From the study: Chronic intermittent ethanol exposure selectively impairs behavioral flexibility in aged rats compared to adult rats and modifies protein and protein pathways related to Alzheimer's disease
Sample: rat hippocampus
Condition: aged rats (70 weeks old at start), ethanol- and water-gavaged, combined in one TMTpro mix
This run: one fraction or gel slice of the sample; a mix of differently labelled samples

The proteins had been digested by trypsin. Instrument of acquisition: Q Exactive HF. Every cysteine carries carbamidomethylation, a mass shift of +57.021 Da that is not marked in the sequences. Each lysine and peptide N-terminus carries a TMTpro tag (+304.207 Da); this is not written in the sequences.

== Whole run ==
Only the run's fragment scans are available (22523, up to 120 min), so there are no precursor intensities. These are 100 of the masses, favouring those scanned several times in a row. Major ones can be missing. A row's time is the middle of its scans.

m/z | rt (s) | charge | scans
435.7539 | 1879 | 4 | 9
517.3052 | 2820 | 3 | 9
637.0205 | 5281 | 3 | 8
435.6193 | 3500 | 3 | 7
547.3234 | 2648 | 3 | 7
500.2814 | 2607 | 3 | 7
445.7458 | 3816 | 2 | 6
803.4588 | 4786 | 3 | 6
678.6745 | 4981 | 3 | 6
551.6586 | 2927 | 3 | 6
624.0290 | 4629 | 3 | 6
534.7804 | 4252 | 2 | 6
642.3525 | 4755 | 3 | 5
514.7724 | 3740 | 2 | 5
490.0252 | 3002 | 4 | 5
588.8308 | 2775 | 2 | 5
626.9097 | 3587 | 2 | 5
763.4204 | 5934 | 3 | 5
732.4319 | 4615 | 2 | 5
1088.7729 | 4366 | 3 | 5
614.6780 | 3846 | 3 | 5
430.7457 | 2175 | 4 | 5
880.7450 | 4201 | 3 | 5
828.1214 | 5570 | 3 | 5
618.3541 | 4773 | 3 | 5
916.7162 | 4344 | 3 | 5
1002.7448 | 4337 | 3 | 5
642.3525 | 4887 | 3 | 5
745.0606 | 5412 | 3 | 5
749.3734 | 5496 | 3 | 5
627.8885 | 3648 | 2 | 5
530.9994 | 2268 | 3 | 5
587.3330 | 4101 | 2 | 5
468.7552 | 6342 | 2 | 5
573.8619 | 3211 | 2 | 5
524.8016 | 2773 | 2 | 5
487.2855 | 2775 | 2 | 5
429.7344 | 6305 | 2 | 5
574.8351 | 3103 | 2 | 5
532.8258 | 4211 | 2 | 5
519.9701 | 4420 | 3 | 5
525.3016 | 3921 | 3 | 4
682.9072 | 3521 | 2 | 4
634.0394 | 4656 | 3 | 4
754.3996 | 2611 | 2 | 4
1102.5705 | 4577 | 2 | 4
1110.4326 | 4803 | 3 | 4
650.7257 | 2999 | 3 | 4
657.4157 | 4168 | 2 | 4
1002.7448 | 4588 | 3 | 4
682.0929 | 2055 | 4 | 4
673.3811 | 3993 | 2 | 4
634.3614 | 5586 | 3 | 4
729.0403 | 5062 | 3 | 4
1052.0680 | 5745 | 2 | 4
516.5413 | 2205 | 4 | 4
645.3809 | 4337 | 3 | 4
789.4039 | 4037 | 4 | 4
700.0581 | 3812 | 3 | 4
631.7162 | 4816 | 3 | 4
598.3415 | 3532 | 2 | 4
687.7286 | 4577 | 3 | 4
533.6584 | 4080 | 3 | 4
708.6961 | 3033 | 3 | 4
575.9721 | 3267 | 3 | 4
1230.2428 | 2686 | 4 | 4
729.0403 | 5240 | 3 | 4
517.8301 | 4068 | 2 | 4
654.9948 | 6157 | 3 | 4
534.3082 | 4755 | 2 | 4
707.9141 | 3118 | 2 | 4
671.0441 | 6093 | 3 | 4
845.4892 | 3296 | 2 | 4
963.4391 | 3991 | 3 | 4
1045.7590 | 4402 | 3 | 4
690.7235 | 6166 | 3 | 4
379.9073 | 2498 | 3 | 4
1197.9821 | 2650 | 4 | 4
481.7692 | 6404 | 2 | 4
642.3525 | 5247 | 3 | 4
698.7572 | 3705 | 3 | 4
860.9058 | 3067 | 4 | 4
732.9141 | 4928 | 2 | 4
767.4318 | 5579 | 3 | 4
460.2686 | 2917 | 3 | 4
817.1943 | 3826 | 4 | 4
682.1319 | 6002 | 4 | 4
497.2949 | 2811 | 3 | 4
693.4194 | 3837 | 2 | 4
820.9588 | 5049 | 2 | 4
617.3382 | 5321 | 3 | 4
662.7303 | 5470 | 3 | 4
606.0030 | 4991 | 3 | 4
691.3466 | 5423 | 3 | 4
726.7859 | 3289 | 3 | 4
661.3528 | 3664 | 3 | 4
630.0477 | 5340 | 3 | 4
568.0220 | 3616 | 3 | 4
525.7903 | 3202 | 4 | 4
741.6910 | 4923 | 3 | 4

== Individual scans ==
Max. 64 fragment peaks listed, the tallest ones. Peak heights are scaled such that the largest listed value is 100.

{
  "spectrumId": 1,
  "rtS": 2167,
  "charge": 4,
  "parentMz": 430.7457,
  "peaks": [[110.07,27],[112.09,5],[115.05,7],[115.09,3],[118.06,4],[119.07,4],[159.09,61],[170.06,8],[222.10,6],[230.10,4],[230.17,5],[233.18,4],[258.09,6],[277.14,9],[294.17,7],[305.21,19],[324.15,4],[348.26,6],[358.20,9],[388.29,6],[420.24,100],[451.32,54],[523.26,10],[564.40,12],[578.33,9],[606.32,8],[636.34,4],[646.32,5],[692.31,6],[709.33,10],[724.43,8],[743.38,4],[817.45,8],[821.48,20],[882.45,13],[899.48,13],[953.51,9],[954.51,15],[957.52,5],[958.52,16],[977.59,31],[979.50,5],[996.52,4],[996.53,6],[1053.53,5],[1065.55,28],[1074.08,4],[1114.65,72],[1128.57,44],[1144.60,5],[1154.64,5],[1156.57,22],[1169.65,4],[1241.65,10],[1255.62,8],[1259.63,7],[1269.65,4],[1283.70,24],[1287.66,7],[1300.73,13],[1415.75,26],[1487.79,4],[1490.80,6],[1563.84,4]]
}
Potential peptides: {"DWHRPCLK": "99%"}
Protein: Cysteine-rich protein 1 (Crip1, P63255)
Assignments: immonium H at 110.07, immonium R-17 at 112.09, immonium W at 159.09, int. PC-28 at 230.10, int. PC at 258.09, int. HR at 294.17, whole tag at 305.21, int. WH at 324.15, b_1 at 420.24, y_1 at 451.32, y_2 at 564.40, a_2 at 578.33, b_2 at 606.32, y_3 at 724.43, b_3 at 743.38, y_4 at 821.48, b_4-17 at 882.45, b_4 at 899.48, y_5 at 977.59, b_5 at 996.53, y_6 at 1114.65, a_6 at 1128.57, b_6 at 1156.57, a_7 at 1241.65, b_7 at 1269.65, y_7-17 at 1283.70, y_7 at 1300.73

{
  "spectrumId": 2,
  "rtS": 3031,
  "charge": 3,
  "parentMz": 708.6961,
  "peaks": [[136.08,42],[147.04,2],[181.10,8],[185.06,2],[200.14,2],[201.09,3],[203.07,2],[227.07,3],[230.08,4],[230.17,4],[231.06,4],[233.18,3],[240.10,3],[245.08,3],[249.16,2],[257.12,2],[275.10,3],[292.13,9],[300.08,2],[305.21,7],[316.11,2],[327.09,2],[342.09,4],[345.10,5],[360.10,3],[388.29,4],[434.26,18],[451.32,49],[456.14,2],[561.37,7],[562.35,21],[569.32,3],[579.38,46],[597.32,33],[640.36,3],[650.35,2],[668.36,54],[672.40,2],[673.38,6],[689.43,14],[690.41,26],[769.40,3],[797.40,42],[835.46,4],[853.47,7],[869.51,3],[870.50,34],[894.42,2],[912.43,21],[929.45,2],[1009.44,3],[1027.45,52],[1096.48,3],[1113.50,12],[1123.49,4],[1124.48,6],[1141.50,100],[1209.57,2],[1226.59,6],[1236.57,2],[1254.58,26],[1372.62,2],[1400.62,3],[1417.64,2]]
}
Potential peptides: {"EYAEDDNIYQQK": "99%"}
Protein: Ubiquitin thioesterase OTUB1 (Otub1, B2RYG6)
Assignments: immonium Y at 136.08, int. AE at 201.09, int. DD-28 at 203.07, int. ED-18 at 227.07, int. DN at 230.08, int. DD at 231.06, int. ED at 245.08, int. QQ at 257.12, int. YQ at 292.13, whole tag at 305.21, int. AED at 316.11, int. EDD-18 at 342.09, int. DDN at 345.10, int. EDD at 360.10, b_1 at 434.26, y_1 at 451.32, y_2-18 at 561.37, y_2-17 at 562.35, a_2 at 569.32, y_2 at 579.38, b_2 at 597.32, a_3 at 640.36, b_3-18 at 650.35, b_3 at 668.36, y_3-18 at 689.43, y_3-17 at 690.41, a_4 at 769.40, b_4 at 797.40, y_4-17 at 853.47, y_4 at 870.50, b_5-18 at 894.42, b_5 at 912.43, b_6-18 at 1009.44, b_6 at 1027.45, a_7 at 1113.50, b_7-18 at 1123.49, b_7-17 at 1124.48, b_7 at 1141.50, a_8 at 1226.59, b_8-18 at 1236.57, b_8 at 1254.58, b_9-17 at 1400.62, b_9 at 1417.64

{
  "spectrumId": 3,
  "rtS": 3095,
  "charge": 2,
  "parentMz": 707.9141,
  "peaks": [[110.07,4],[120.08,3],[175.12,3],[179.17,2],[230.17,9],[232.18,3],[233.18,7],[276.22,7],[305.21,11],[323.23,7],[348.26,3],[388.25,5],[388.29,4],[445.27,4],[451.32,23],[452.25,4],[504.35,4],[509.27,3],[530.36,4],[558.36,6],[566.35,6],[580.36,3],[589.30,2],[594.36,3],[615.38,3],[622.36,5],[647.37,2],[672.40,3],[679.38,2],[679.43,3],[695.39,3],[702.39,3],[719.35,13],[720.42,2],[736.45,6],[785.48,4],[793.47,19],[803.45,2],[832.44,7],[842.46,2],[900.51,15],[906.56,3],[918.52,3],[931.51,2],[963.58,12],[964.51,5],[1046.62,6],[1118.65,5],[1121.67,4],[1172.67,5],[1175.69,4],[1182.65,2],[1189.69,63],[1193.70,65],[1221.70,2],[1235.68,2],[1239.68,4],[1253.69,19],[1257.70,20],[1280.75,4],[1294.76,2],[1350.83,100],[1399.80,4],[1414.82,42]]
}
Potential peptides: {"M[Oxidation]GIGGLDK": "99%"}
Protein: Vesicle-fusing ATPase (Nsf, Q9QUL6)
Assignments: whole tag at 305.21, y_6-17^2+ at 445.27, y_1 at 451.32, b_1 at 452.25, b_2 at 509.27, b_3-64 at 558.36, y_2 at 566.35, a_3 at 594.36, b_4-64 at 615.38, b_3 at 622.36, b_5-64 at 672.40, b_4 at 679.38, y_3 at 679.43, y_4 at 736.45, b_6-64 at 785.48, y_5 at 793.47, b_7-64 at 900.51, y_6 at 906.56, y_7 at 963.58, b_7 at 964.51, precursor at 1414.82

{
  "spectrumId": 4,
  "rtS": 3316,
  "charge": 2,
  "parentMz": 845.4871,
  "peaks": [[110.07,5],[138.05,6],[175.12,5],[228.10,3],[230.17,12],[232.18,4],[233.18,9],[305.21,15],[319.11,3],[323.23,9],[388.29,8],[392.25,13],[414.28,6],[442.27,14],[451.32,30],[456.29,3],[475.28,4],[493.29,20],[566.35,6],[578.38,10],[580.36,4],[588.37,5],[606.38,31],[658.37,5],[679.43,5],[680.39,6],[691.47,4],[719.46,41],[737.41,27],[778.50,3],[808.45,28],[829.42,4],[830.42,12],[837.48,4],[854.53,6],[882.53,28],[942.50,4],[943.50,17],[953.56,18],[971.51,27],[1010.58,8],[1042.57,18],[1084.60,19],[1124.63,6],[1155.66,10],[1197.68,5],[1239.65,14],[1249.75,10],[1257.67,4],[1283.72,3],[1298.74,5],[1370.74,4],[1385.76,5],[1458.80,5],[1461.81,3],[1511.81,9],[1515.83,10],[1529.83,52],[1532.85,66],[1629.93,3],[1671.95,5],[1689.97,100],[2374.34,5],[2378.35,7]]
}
Potential peptides: {"STILYAGNDK": "99%"}
Protein: Opioid-binding protein/cell adhesion molecule (Opcml, P32736) (or a close relative)
Assignments: whole tag at 305.21, b_1 at 392.25, y_1 at 451.32, b_2-18 at 475.28, b_2 at 493.29, y_2 at 566.35, a_3 at 578.38, b_3-18 at 588.37, b_3 at 606.38, y_3 at 680.39, a_4 at 691.47, b_4 at 719.46, y_4 at 737.41, y_5 at 808.45, a_5 at 854.53, b_5 at 882.53, b_6 at 953.56, y_6 at 971.51, b_7 at 1010.58, y_7 at 1084.60, b_8 at 1124.63, y_8 at 1197.68, b_9 at 1239.65, y_9 at 1298.74, precursor at 1689.97

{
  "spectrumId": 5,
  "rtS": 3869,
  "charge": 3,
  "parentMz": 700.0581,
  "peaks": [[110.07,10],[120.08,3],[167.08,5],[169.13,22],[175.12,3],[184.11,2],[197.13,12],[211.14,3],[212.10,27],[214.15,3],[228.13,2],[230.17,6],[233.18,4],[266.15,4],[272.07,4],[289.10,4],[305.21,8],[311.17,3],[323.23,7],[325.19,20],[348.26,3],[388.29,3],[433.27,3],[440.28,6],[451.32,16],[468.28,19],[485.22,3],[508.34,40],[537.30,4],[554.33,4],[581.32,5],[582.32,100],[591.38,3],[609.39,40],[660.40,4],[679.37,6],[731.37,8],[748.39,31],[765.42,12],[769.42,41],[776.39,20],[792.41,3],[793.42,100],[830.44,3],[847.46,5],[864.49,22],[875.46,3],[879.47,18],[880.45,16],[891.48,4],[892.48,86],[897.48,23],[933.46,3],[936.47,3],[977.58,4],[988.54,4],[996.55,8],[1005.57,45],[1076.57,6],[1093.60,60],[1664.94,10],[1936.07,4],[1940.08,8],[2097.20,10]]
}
Potential peptides: {"YNPNVLPVQCTGK": "99%"}
Protein: Sodium/potassium-transporting ATPase subunit beta-1 (Atp1b1, P07340)
Assignments: int. PV-28 at 169.13, int. NP-28 at 184.11, int. PV at 197.13, int. LP at 211.14, int. NP at 212.10, int. VQ at 228.13, int. QC at 289.10, whole tag at 305.21, int. PNV at 311.17, int. PVQ at 325.19, a_1 at 440.28, y_1 at 451.32, b_1 at 468.28, int. PVQC at 485.22, y_2 at 508.34, a_2 at 554.33, b_2 at 582.32, y_3-18 at 591.38, y_3 at 609.39, b_3 at 679.37, a_4 at 765.42, y_4 at 769.42, b_4-17 at 776.39, b_4 at 793.42, a_5 at 864.49, b_5-17 at 875.46, y_5-18 at 879.47, y_5-17 at 880.45, b_5 at 892.48, y_5 at 897.48, a_6 at 977.58, b_6-17 at 988.54, y_6 at 996.55, b_6 at 1005.57, y_7-17 at 1076.57, y_7 at 1093.60

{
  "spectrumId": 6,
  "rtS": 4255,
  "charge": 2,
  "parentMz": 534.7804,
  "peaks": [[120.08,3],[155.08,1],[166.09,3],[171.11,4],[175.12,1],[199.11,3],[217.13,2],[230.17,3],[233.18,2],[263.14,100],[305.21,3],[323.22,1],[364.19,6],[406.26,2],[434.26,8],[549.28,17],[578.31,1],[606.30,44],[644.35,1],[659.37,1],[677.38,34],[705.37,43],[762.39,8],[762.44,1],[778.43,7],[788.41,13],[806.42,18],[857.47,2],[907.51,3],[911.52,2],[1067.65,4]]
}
Potential peptides: {"EDGVTPF": "99%"}
Protein: Translationally-controlled tumor protein (Tpt1, P63029)
Assignments: immonium F at 120.08, y_1 at 166.09, int. TP-28 at 171.11, int. TP at 199.11, y_2 at 263.14, whole tag at 305.21, y_3 at 364.19, a_1 at 406.26, b_1 at 434.26, b_2 at 549.28, a_3 at 578.31, b_3 at 606.30, a_4 at 677.38, b_4 at 705.37, a_5 at 778.43, b_5-18 at 788.41, b_5 at 806.42

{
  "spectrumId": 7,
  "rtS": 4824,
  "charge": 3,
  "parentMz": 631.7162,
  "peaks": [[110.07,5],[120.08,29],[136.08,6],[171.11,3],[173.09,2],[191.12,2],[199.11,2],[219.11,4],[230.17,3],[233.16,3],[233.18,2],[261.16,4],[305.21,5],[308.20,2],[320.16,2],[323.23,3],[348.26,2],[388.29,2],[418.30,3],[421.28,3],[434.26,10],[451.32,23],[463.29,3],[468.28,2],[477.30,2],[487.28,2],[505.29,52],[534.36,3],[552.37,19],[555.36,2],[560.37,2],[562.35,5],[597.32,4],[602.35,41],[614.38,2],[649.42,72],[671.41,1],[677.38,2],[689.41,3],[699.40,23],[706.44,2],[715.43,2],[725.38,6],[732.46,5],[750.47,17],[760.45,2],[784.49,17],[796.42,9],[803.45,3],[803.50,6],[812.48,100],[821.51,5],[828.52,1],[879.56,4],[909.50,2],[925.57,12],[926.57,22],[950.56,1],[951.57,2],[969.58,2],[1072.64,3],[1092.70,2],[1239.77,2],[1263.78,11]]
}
Potential peptides: {"EAPPIIFATPTK": "99%"}
Protein: Cytochrome c oxidase subunit 7A2-like, mitochondrial (Cox7a2l_predicted, A6H9M3)
Assignments: immonium F at 120.08, int. TP-28 at 171.11, int. AT at 173.09, int. FA-28 at 191.12, int. TP at 199.11, int. FA at 219.11, int. IF-28 at 233.16, int. IF at 261.16, whole tag at 305.21, int. PPI at 308.20, int. FAT at 320.16, int. PPII at 421.28, b_1 at 434.26, y_1 at 451.32, a_2 at 477.30, b_2-18 at 487.28, b_2 at 505.29, y_2-18 at 534.36, y_2 at 552.37, b_3 at 602.35, y_3 at 649.42, a_4 at 671.41, b_4 at 699.40, y_4-18 at 732.46, y_4 at 750.47, a_5 at 784.49, y_5-18 at 803.50, b_5 at 812.48, y_5 at 821.51, b_6 at 925.57, y_6-18 at 950.56, b_7 at 1072.64

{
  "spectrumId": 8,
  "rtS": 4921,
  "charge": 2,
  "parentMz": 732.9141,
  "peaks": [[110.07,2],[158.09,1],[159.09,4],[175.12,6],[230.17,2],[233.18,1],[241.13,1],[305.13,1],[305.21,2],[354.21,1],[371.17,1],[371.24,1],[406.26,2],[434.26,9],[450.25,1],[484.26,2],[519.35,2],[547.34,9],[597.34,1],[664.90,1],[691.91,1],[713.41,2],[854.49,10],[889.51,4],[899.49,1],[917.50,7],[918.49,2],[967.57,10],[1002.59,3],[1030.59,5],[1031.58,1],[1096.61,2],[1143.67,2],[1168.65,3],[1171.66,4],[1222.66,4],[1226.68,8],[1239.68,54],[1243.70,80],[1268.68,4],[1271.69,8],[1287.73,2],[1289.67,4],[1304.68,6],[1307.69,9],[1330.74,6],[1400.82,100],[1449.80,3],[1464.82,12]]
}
Potential peptides: {"ELPSWILM[Oxidation]R": "90%"}
Protein: ATP synthase F(0) complex subunit f, mitochondrial (Atp5mf, D3ZAF6)
Assignments: y_1-17 at 158.09, immonium W at 159.09, y_1 at 175.12, y_2-17 at 305.13, whole tag at 305.21, y_3-64 at 371.24, a_1 at 406.26, b_1 at 434.26, a_2 at 519.35, b_2 at 547.34, b_4-18 at 713.41, y_7-64 at 854.49, a_5 at 889.51, b_5-18 at 899.49, b_5 at 917.50, y_7 at 918.49, y_8-64 at 967.57, a_6 at 1002.59, b_6 at 1030.59, y_8 at 1031.58, b_7 at 1143.67, precursor at 1464.82

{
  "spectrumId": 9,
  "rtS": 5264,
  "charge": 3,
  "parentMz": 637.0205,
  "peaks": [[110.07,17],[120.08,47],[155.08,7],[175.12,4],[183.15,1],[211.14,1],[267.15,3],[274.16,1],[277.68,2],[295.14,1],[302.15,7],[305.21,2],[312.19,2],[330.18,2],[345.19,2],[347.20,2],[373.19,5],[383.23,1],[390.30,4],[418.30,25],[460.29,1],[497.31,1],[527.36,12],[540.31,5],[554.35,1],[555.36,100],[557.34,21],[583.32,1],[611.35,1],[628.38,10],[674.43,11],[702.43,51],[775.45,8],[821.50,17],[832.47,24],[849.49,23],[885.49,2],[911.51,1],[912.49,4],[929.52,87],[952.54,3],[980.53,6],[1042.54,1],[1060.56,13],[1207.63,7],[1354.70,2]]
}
Potential peptides: {"LHFFMPGFAPLTAR": "99%"}
Protein: Tubulin beta-3 chain (Tubb3, Q4QRB4)
Assignments: immonium H at 110.07, immonium F at 120.08, int. PG at 155.08, y_1 at 175.12, int. PL-28 at 183.15, int. PL at 211.14, int. FF-28 at 267.15, int. FF at 295.14, int. PGF at 302.15, whole tag at 305.21, int. PLT at 312.19, y_3-17 at 330.18, y_3 at 347.20, int. PGFA at 373.19, int. APLT at 383.23, a_1 at 390.30, b_1 at 418.30, y_4 at 460.29, a_2 at 527.36, y_5-17 at 540.31, b_2 at 555.36, y_5 at 557.34, int. PGFAPL at 583.32, y_6-17 at 611.35, y_6 at 628.38, a_3 at 674.43, b_3 at 702.43, y_7 at 775.45, a_4 at 821.50, y_8 at 832.47, b_4 at 849.49, y_9-18 at 911.51, y_9-17 at 912.49, y_9 at 929.52, a_5 at 952.54, b_5 at 980.53, y_10-18 at 1042.54, y_10 at 1060.56, y_11 at 1207.63, y_12 at 1354.70

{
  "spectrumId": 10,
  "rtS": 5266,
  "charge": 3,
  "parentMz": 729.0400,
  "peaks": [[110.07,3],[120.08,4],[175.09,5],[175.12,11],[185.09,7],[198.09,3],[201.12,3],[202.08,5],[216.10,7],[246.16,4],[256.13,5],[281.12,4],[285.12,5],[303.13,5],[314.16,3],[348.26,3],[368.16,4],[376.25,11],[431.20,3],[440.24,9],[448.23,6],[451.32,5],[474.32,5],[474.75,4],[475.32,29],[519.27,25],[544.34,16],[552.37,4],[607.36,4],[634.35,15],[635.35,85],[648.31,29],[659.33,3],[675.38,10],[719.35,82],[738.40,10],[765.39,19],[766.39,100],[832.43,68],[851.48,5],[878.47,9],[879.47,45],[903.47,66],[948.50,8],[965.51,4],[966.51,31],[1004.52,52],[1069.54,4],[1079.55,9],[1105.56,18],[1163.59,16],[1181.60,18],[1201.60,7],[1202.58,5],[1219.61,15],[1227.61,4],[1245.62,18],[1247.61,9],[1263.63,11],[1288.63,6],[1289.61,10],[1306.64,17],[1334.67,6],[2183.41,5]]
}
Potential peptides: {"AVCMLSNTTAIAEAW[Oxidation]AR": "90%"}
Protein: Tubulin alpha-1A chain (Tuba1a, P68370) (or a close relative)
Assignments: y_1 at 175.12, int. NT-18 at 198.09, int. LS at 201.12, int. SN at 202.08, int. NT at 216.10, y_2 at 246.16, int. SNT-18 at 285.12, int. SNT at 303.13, a_1 at 348.26, b_1 at 376.25, y_3-17 at 431.20, y_3 at 448.23, b_2 at 475.32, y_4 at 519.27, a_3 at 607.36, b_3 at 635.35, y_5 at 648.31, y_6 at 719.35, a_4 at 738.40, b_4 at 766.39, y_7 at 832.43, a_5 at 851.48, b_5 at 879.47, y_8 at 903.47, b_6-18 at 948.50, b_6 at 966.51, y_9 at 1004.52, y_10 at 1105.56, b_8-18 at 1163.59, b_8 at 1181.60, y_11-18 at 1201.60, y_11-17 at 1202.58, y_11 at 1219.61, y_12-18 at 1288.63, y_12-17 at 1289.61, y_12 at 1306.64

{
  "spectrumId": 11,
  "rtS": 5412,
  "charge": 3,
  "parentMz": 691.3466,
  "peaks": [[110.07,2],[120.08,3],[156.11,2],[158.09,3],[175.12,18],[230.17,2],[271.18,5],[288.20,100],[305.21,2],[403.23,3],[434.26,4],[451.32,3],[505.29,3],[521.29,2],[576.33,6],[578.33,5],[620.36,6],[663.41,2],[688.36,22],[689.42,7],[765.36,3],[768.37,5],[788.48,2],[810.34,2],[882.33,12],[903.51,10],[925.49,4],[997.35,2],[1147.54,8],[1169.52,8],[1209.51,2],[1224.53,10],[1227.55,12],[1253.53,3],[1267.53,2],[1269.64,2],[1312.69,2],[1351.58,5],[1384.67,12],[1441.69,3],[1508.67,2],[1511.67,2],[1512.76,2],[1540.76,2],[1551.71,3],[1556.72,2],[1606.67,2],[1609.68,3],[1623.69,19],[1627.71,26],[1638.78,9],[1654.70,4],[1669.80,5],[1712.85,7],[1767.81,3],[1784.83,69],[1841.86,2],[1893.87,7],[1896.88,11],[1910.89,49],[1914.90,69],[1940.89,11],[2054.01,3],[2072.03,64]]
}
Potential peptides: {"EAALVDMVNDGVEDLR with a sodium ion in place of a proton (+21.982 Da) (unlocalised)": "90%"}
Protein: Glutathione S-transferase P (Gstp1, P04906)
Assignments: y_1-17 at 158.09, y_1 at 175.12, y_2-17 at 271.18, y_2 at 288.20, whole tag at 305.21, y_3 at 403.23, b_1 at 434.26, b_2 at 505.29, b_3 at 576.33, y_6 at 688.36, b_4 at 689.42, b_5 at 788.48, b_6 at 925.49, y_10 at 1147.54, y_11-17 at 1267.53, b_9 at 1269.64, b_10 at 1384.67, b_11 at 1441.69, a_12 at 1512.76, b_12 at 1540.76, y_15 at 1638.78, b_13 at 1669.80, b_14-17 at 1767.81, b_14 at 1784.83, precursor at 2072.03

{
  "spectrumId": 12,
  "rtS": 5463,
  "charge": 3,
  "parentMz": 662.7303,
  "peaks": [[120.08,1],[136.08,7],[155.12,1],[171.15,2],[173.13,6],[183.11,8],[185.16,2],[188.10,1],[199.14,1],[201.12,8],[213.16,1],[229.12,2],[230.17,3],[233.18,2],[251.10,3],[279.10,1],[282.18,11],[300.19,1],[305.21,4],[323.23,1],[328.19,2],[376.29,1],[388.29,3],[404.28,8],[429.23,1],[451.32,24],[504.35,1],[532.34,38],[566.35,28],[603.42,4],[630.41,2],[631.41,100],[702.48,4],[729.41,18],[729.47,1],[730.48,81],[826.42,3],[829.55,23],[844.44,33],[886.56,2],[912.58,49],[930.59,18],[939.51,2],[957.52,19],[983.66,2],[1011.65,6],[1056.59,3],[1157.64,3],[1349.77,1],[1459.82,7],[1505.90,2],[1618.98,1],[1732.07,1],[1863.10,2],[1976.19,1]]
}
Potential peptides: {"VQVVVTVLDYDK": "99%"}
Protein: Synaptotagmin-1 (Syt1, P21707) (or a close relative)
Assignments: immonium Y at 136.08, int. VV-28 at 171.15, int. VT-28 at 173.13, int. VT-18 at 183.11, int. VL-28 at 185.16, int. VV at 199.14, int. VT at 201.12, int. VL at 213.16, int. LD at 229.12, int. DY-28 at 251.10, int. DY at 279.10, int. VVT-18 at 282.18, int. VVT at 300.19, whole tag at 305.21, int. VLD at 328.19, a_1 at 376.29, b_1 at 404.28, int. TVLD at 429.23, y_1 at 451.32, a_2 at 504.35, b_2 at 532.34, y_2 at 566.35, a_3 at 603.42, b_3 at 631.41, a_4 at 702.48, y_3 at 729.41, b_4 at 730.48, y_4-18 at 826.42, b_5 at 829.55, y_4 at 844.44, b_6-18 at 912.58, b_6 at 930.59, y_5-18 at 939.51, y_5 at 957.52, b_7-18 at 1011.65, y_6 at 1056.59, y_7 at 1157.64

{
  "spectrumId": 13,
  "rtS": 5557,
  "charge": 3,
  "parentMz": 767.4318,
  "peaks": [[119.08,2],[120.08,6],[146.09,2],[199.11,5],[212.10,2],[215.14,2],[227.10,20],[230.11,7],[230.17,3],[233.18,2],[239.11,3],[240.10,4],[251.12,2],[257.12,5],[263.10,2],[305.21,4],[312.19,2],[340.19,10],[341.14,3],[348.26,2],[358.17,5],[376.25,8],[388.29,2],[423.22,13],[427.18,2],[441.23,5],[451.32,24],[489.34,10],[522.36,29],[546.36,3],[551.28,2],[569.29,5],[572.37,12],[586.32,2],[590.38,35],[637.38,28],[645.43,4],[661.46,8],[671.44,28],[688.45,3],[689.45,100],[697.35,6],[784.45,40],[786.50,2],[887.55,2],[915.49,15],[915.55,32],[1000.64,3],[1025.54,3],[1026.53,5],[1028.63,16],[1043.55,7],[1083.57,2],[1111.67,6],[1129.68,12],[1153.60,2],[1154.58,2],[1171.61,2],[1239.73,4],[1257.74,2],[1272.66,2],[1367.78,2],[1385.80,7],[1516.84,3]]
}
Potential peptides: {"ALTVPELTQQMFDAK": "99%"}
Protein: Tubulin beta-4B chain (Tubb4b, Q6P9T8) (or a close relative)
Assignments: immonium F at 120.08, int. PE-28 at 199.11, int. TQ-18 at 212.10, int. LT at 215.14, int. PE at 227.10, int. TQ at 230.11, int. QQ at 257.12, int. FD at 263.10, whole tag at 305.21, int. PEL at 340.19, a_1 at 348.26, int. TQQ at 358.17, b_1 at 376.25, int. PELT at 441.23, y_1 at 451.32, b_2 at 489.34, y_2 at 522.36, int. PELTQ at 569.29, b_3-18 at 572.37, b_3 at 590.38, y_3 at 637.38, a_4 at 661.46, b_4-18 at 671.44, b_4 at 689.45, int. PELTQQ at 697.35, y_4 at 784.45, b_5 at 786.50, a_6 at 887.55, y_5 at 915.49, b_6 at 915.55, a_7 at 1000.64, y_6-18 at 1025.54, y_6-17 at 1026.53, b_7 at 1028.63, y_6 at 1043.55, b_8-18 at 1111.67, b_8 at 1129.68, y_7-18 at 1153.60, y_7-17 at 1154.58, y_7 at 1171.61, b_9-18 at 1239.73, b_9 at 1257.74, y_8 at 1272.66, b_10-18 at 1367.78, b_10 at 1385.80, b_11 at 1516.84

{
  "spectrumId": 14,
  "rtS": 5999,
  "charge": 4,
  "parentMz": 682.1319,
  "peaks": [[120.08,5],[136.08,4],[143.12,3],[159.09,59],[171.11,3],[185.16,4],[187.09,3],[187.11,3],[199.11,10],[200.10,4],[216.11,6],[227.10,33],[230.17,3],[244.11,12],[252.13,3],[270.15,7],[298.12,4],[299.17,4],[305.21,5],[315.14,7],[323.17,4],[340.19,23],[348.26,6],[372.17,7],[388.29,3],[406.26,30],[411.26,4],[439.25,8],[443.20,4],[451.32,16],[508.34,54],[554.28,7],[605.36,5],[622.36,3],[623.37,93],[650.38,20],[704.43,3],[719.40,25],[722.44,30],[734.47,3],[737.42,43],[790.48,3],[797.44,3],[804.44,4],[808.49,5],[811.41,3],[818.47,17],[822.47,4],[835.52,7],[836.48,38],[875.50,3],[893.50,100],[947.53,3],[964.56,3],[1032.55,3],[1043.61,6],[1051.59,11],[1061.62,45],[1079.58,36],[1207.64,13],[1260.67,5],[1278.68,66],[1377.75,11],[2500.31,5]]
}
Potential peptides: {"TPFSVGWQAVSTVPELVDGK": "99%"}
Protein: Contactin-4 (Cntn4, Q62845)
Assignments: immonium F at 120.08, int. AV-28 at 143.12, immonium W at 159.09, int. AV at 171.11, int. SV at 187.11, int. PE-28 at 199.11, int. QA at 200.10, int. GW-28 at 216.11, int. PE at 227.10, int. GW at 244.11, int. QAV at 299.17, whole tag at 305.21, int. WQ at 315.14, int. PEL at 340.19, int. GWQ at 372.17, b_1 at 406.26, int. VPEL at 439.25, int. GWQA at 443.20, y_1 at 451.32, y_2 at 508.34, int. PELVD at 554.28, y_3-18 at 605.36, y_9-18^2+ at 622.36, y_3 at 623.37, b_3 at 650.38, y_4-18 at 704.43, b_4-18 at 719.40, y_4 at 722.44, b_4 at 737.42, a_5 at 808.49, b_5-18 at 818.47, y_5 at 835.52, b_5 at 836.48, b_6-18 at 875.50, b_6 at 893.50, y_6 at 964.56, y_7-18 at 1043.61, a_7 at 1051.59, y_7 at 1061.62, b_7 at 1079.58, b_8 at 1207.64, b_9-18 at 1260.67, b_9 at 1278.68, b_10 at 1377.75

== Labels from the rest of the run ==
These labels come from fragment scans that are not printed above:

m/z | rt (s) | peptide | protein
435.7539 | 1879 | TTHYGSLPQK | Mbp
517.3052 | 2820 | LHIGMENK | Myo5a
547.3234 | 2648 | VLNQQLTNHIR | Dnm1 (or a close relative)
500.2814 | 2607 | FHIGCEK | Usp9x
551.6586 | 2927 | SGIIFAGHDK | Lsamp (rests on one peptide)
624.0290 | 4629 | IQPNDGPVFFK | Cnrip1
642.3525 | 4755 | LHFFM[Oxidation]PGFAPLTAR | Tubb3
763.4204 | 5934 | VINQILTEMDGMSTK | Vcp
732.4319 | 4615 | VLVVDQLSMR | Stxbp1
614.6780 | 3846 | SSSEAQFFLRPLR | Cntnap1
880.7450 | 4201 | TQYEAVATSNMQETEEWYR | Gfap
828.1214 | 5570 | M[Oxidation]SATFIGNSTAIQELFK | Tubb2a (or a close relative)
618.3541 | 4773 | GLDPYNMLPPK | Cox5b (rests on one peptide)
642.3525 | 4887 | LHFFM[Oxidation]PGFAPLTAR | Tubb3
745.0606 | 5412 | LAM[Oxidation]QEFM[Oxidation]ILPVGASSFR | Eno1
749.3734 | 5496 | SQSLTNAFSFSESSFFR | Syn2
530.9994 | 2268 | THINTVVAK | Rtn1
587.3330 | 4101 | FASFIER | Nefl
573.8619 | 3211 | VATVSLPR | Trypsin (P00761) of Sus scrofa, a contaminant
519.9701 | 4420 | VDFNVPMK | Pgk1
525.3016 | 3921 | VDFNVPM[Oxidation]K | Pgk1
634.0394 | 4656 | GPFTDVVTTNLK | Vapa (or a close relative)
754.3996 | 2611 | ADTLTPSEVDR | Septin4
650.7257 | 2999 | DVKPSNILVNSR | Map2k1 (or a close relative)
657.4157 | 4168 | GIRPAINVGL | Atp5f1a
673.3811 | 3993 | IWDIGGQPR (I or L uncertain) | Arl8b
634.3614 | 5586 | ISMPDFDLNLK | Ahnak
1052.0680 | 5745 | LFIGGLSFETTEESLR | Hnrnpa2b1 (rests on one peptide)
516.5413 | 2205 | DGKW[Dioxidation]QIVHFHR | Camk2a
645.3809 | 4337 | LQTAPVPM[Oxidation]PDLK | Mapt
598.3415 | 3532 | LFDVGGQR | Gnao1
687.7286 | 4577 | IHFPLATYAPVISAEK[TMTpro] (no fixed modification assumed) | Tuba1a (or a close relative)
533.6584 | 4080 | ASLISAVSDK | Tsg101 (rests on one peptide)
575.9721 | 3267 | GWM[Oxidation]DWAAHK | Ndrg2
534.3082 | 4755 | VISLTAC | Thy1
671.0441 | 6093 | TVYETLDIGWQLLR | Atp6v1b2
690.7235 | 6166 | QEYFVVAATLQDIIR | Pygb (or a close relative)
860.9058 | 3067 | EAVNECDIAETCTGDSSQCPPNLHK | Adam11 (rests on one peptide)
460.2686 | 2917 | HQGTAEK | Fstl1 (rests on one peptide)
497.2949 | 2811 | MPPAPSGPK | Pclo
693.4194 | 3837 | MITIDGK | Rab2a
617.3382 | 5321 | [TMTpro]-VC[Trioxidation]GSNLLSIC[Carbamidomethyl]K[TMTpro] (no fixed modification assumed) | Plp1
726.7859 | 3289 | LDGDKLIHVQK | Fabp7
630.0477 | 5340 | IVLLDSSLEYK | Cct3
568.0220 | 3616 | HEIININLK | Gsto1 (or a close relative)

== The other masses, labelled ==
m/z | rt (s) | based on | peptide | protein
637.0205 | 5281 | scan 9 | LHFFMPGFAPLTAR | Tubb3
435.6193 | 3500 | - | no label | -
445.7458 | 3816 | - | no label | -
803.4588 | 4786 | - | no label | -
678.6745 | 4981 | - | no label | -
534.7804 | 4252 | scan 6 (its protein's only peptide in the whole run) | EDGVTPF | Tpt1 (rests on one peptide)
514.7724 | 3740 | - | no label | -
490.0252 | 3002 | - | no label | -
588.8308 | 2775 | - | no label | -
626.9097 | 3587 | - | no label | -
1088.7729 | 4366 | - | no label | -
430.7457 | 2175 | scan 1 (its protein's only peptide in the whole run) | DWHRPCLK | Crip1 (rests on one peptide)
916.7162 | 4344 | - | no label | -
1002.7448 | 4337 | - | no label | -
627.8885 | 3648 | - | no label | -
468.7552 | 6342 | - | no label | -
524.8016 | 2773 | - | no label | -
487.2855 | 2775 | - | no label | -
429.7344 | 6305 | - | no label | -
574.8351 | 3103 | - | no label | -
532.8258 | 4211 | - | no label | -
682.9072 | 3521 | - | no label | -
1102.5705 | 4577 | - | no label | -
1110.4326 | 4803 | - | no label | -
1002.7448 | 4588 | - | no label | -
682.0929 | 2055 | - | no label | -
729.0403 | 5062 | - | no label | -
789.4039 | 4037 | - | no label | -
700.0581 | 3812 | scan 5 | YNPNVLPVQCTGK | Atp1b1
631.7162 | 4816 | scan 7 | EAPPIIFATPTK | Cytochrome c oxidase subunit 7A2-like, mitochondrial (A6H9M3)
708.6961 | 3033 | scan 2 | EYAEDDNIYQQK | Otub1
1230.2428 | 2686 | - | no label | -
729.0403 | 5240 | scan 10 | AVCMLSNTTAIAEAW[Oxidation]AR | Tuba1a (or a close relative)
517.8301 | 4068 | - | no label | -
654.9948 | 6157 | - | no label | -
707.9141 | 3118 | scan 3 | M[Oxidation]GIGGLDK | Nsf
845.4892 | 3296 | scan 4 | STILYAGNDK | Opcml (or a close relative)
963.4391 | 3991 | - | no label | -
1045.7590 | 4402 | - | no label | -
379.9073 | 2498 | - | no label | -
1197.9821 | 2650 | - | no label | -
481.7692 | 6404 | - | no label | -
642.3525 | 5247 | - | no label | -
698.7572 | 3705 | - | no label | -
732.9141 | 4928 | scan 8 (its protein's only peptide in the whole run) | ELPSWILM[Oxidation]R | Atp5mf (rests on one peptide)
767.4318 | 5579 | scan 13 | ALTVPELTQQMFDAK | Tubb4b (or a close relative)
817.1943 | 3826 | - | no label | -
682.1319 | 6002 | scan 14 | TPFSVGWQAVSTVPELVDGK | Cntn4
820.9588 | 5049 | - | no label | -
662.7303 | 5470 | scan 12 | VQVVVTVLDYDK | Syt1 (or a close relative)
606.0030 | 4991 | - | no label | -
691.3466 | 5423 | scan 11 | EAALVDMVNDGVEDLR plus a sodium ion in place of a proton (+21.982 Da), site not determined | Gstp1
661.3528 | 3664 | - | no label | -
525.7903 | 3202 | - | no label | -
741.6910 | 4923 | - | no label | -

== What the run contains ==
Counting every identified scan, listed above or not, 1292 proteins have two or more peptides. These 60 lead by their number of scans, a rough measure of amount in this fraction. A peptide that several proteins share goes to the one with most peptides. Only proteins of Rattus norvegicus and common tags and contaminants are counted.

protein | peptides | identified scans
Actin, cytoplasmic 2 (Actg1, P63259) | 10 | 81
Tubulin beta-2A chain (Tubb2a, P85108) | 17 | 53
Myelin proteolipid protein (Plp1, P60203) | 8 | 52
Clathrin heavy chain 1 (Cltc, P11442) | 37 | 49
Tubulin alpha-1A chain (Tuba1a, P68370) (or a close relative) | 18 | 48
Spectrin alpha chain, non-erythrocytic 1 (Sptan1, P16086) | 30 | 47
Syntaxin-binding protein 1 (Stxbp1, P61765) | 12 | 42
Glyceraldehyde-3-phosphate dehydrogenase (Gapdh, P04797) | 13 | 37
Spectrin beta chain, non-erythrocytic 2 (Sptbn2, Q9QWN8) | 19 | 35
Phosphoglycerate kinase 1 (Pgk1, P16617) | 13 | 34
Microtubule-associated protein 1B (Map1b, P15205) | 15 | 33
Spectrin beta chain (Sptbn1, A6JQC5) | 17 | 32
Sodium/potassium-transporting ATPase subunit beta-1 (Atp1b1, P07340) | 9 | 30
Calcineurin subunit B type 1 (Ppp3r1, P63100) | 2 | 30
ATP synthase F(1) complex subunit alpha, mitochondrial (Atp5f1a, P15999) | 15 | 29
Cytoplasmic dynein 1 heavy chain 1 (Dync1h1, P38650) | 23 | 28
Microtubule-associated protein 1A (Map1a, P34926) | 15 | 28
Sodium/potassium-transporting ATPase subunit alpha-3 (Atp1a3, P06687) | 16 | 25
Tubulin beta-3 chain (Tubb3, Q4QRB4) | 5 | 25
Heat shock cognate 71 kDa protein (Hspa8, P63018) | 16 | 24
Vesicle-fusing ATPase (Nsf, Q9QUL6) | 12 | 24
Plectin (Plec, P30427) | 17 | 22
Microtubule-associated protein 2 (Map2, P15146) | 17 | 22
Succinate--CoA ligase [ADP-forming] subunit beta, mitochondrial (Sucla2, F1LM47) | 6 | 22
Dynamin-1 (Dnm1, P21575) | 12 | 21
Myelin-oligodendrocyte glycoprotein (Mog, Q63345) | 6 | 21
V-type proton ATPase subunit B, brain isoform (Atp6v1b2, P62815) | 11 | 20
ADP/ATP translocase 1 (Slc25a4, Q05962) | 10 | 20
Glycogen phosphorylase, brain form (Pygb, P53534) | 8 | 20
Microtubule-associated protein tau (Mapt, P19332) | 6 | 20
Microtubule-actin cross-linking factor 1 (Macf1, D3ZHV2) | 16 | 19
Cytoplasmic FMR1-interacting protein (Cyfip2, A0A0G2JT63) | 12 | 19
Heat shock protein HSP 90-beta (Hsp90ab1, P34058) | 8 | 19
Protein bassoon (Bsn, O88778) | 11 | 18
Glucose-6-phosphate isomerase (Gpi, Q6P6V0) | 10 | 18
14-3-3 protein zeta/delta (Ywhaz, P63102) | 4 | 18
Glial fibrillary acidic protein (Gfap, P47819) | 4 | 18
Calcium/calmodulin-dependent protein kinase type II subunit alpha (Camk2a, P11275) | 12 | 17
AP-2 complex subunit beta (Ap2b1, P62944) | 10 | 17
Synapsin-1 (Syn1, P09951) | 9 | 17
Aconitate hydratase, mitochondrial (Aco2, Q9ER34) | 9 | 17
Synaptotagmin-1 (Syt1, P21707) | 8 | 17
Citrate synthase, mitochondrial (Cs, Q8VHF5) | 4 | 17
Excitatory amino acid transporter 1 (Slc1a3, P24942) | 4 | 17
ATP synthase F(1) complex catalytic subunit beta, mitochondrial (Atp5f1b, P10719) | 13 | 16
Excitatory amino acid transporter 2 (Slc1a2, P31596) | 11 | 16
Calmodulin-1 (Calm1, P0DP29) | 9 | 16
2',3'-cyclic-nucleotide 3'-phosphodiesterase (Cnp, P13233) | 9 | 16
V-type proton ATPase catalytic subunit A (Atp6v1a, A0A1W2Q641) | 9 | 16
Synapsin-2 (Syn2, Q63537) | 8 | 16
Alpha-enolase (Eno1, P04764) | 7 | 16
14-3-3 protein theta (Ywhaq, P68255) | 6 | 16
WD repeat-containing protein 7 (Wdr7, Q9ERH3) | 6 | 16
Aspartate aminotransferase, cytoplasmic (Got1, P13221) | 10 | 15
Ubiquitin-like modifier-activating enzyme 1 (Uba1, Q5U300) | 10 | 15
Brevican core protein (Bcan, P55068) | 10 | 15
Alpha-internexin (Ina, P23565) | 9 | 15
Glutaminase kidney isoform, mitochondrial (Gls, P13264) | 9 | 15
Unconventional myosin-Va (Myo5a, Q9QYF3) | 6 | 15
Isocitrate dehydrogenase [NAD] subunit alpha, mitochondrial (Idh3a, Q99NA5) | 5 | 15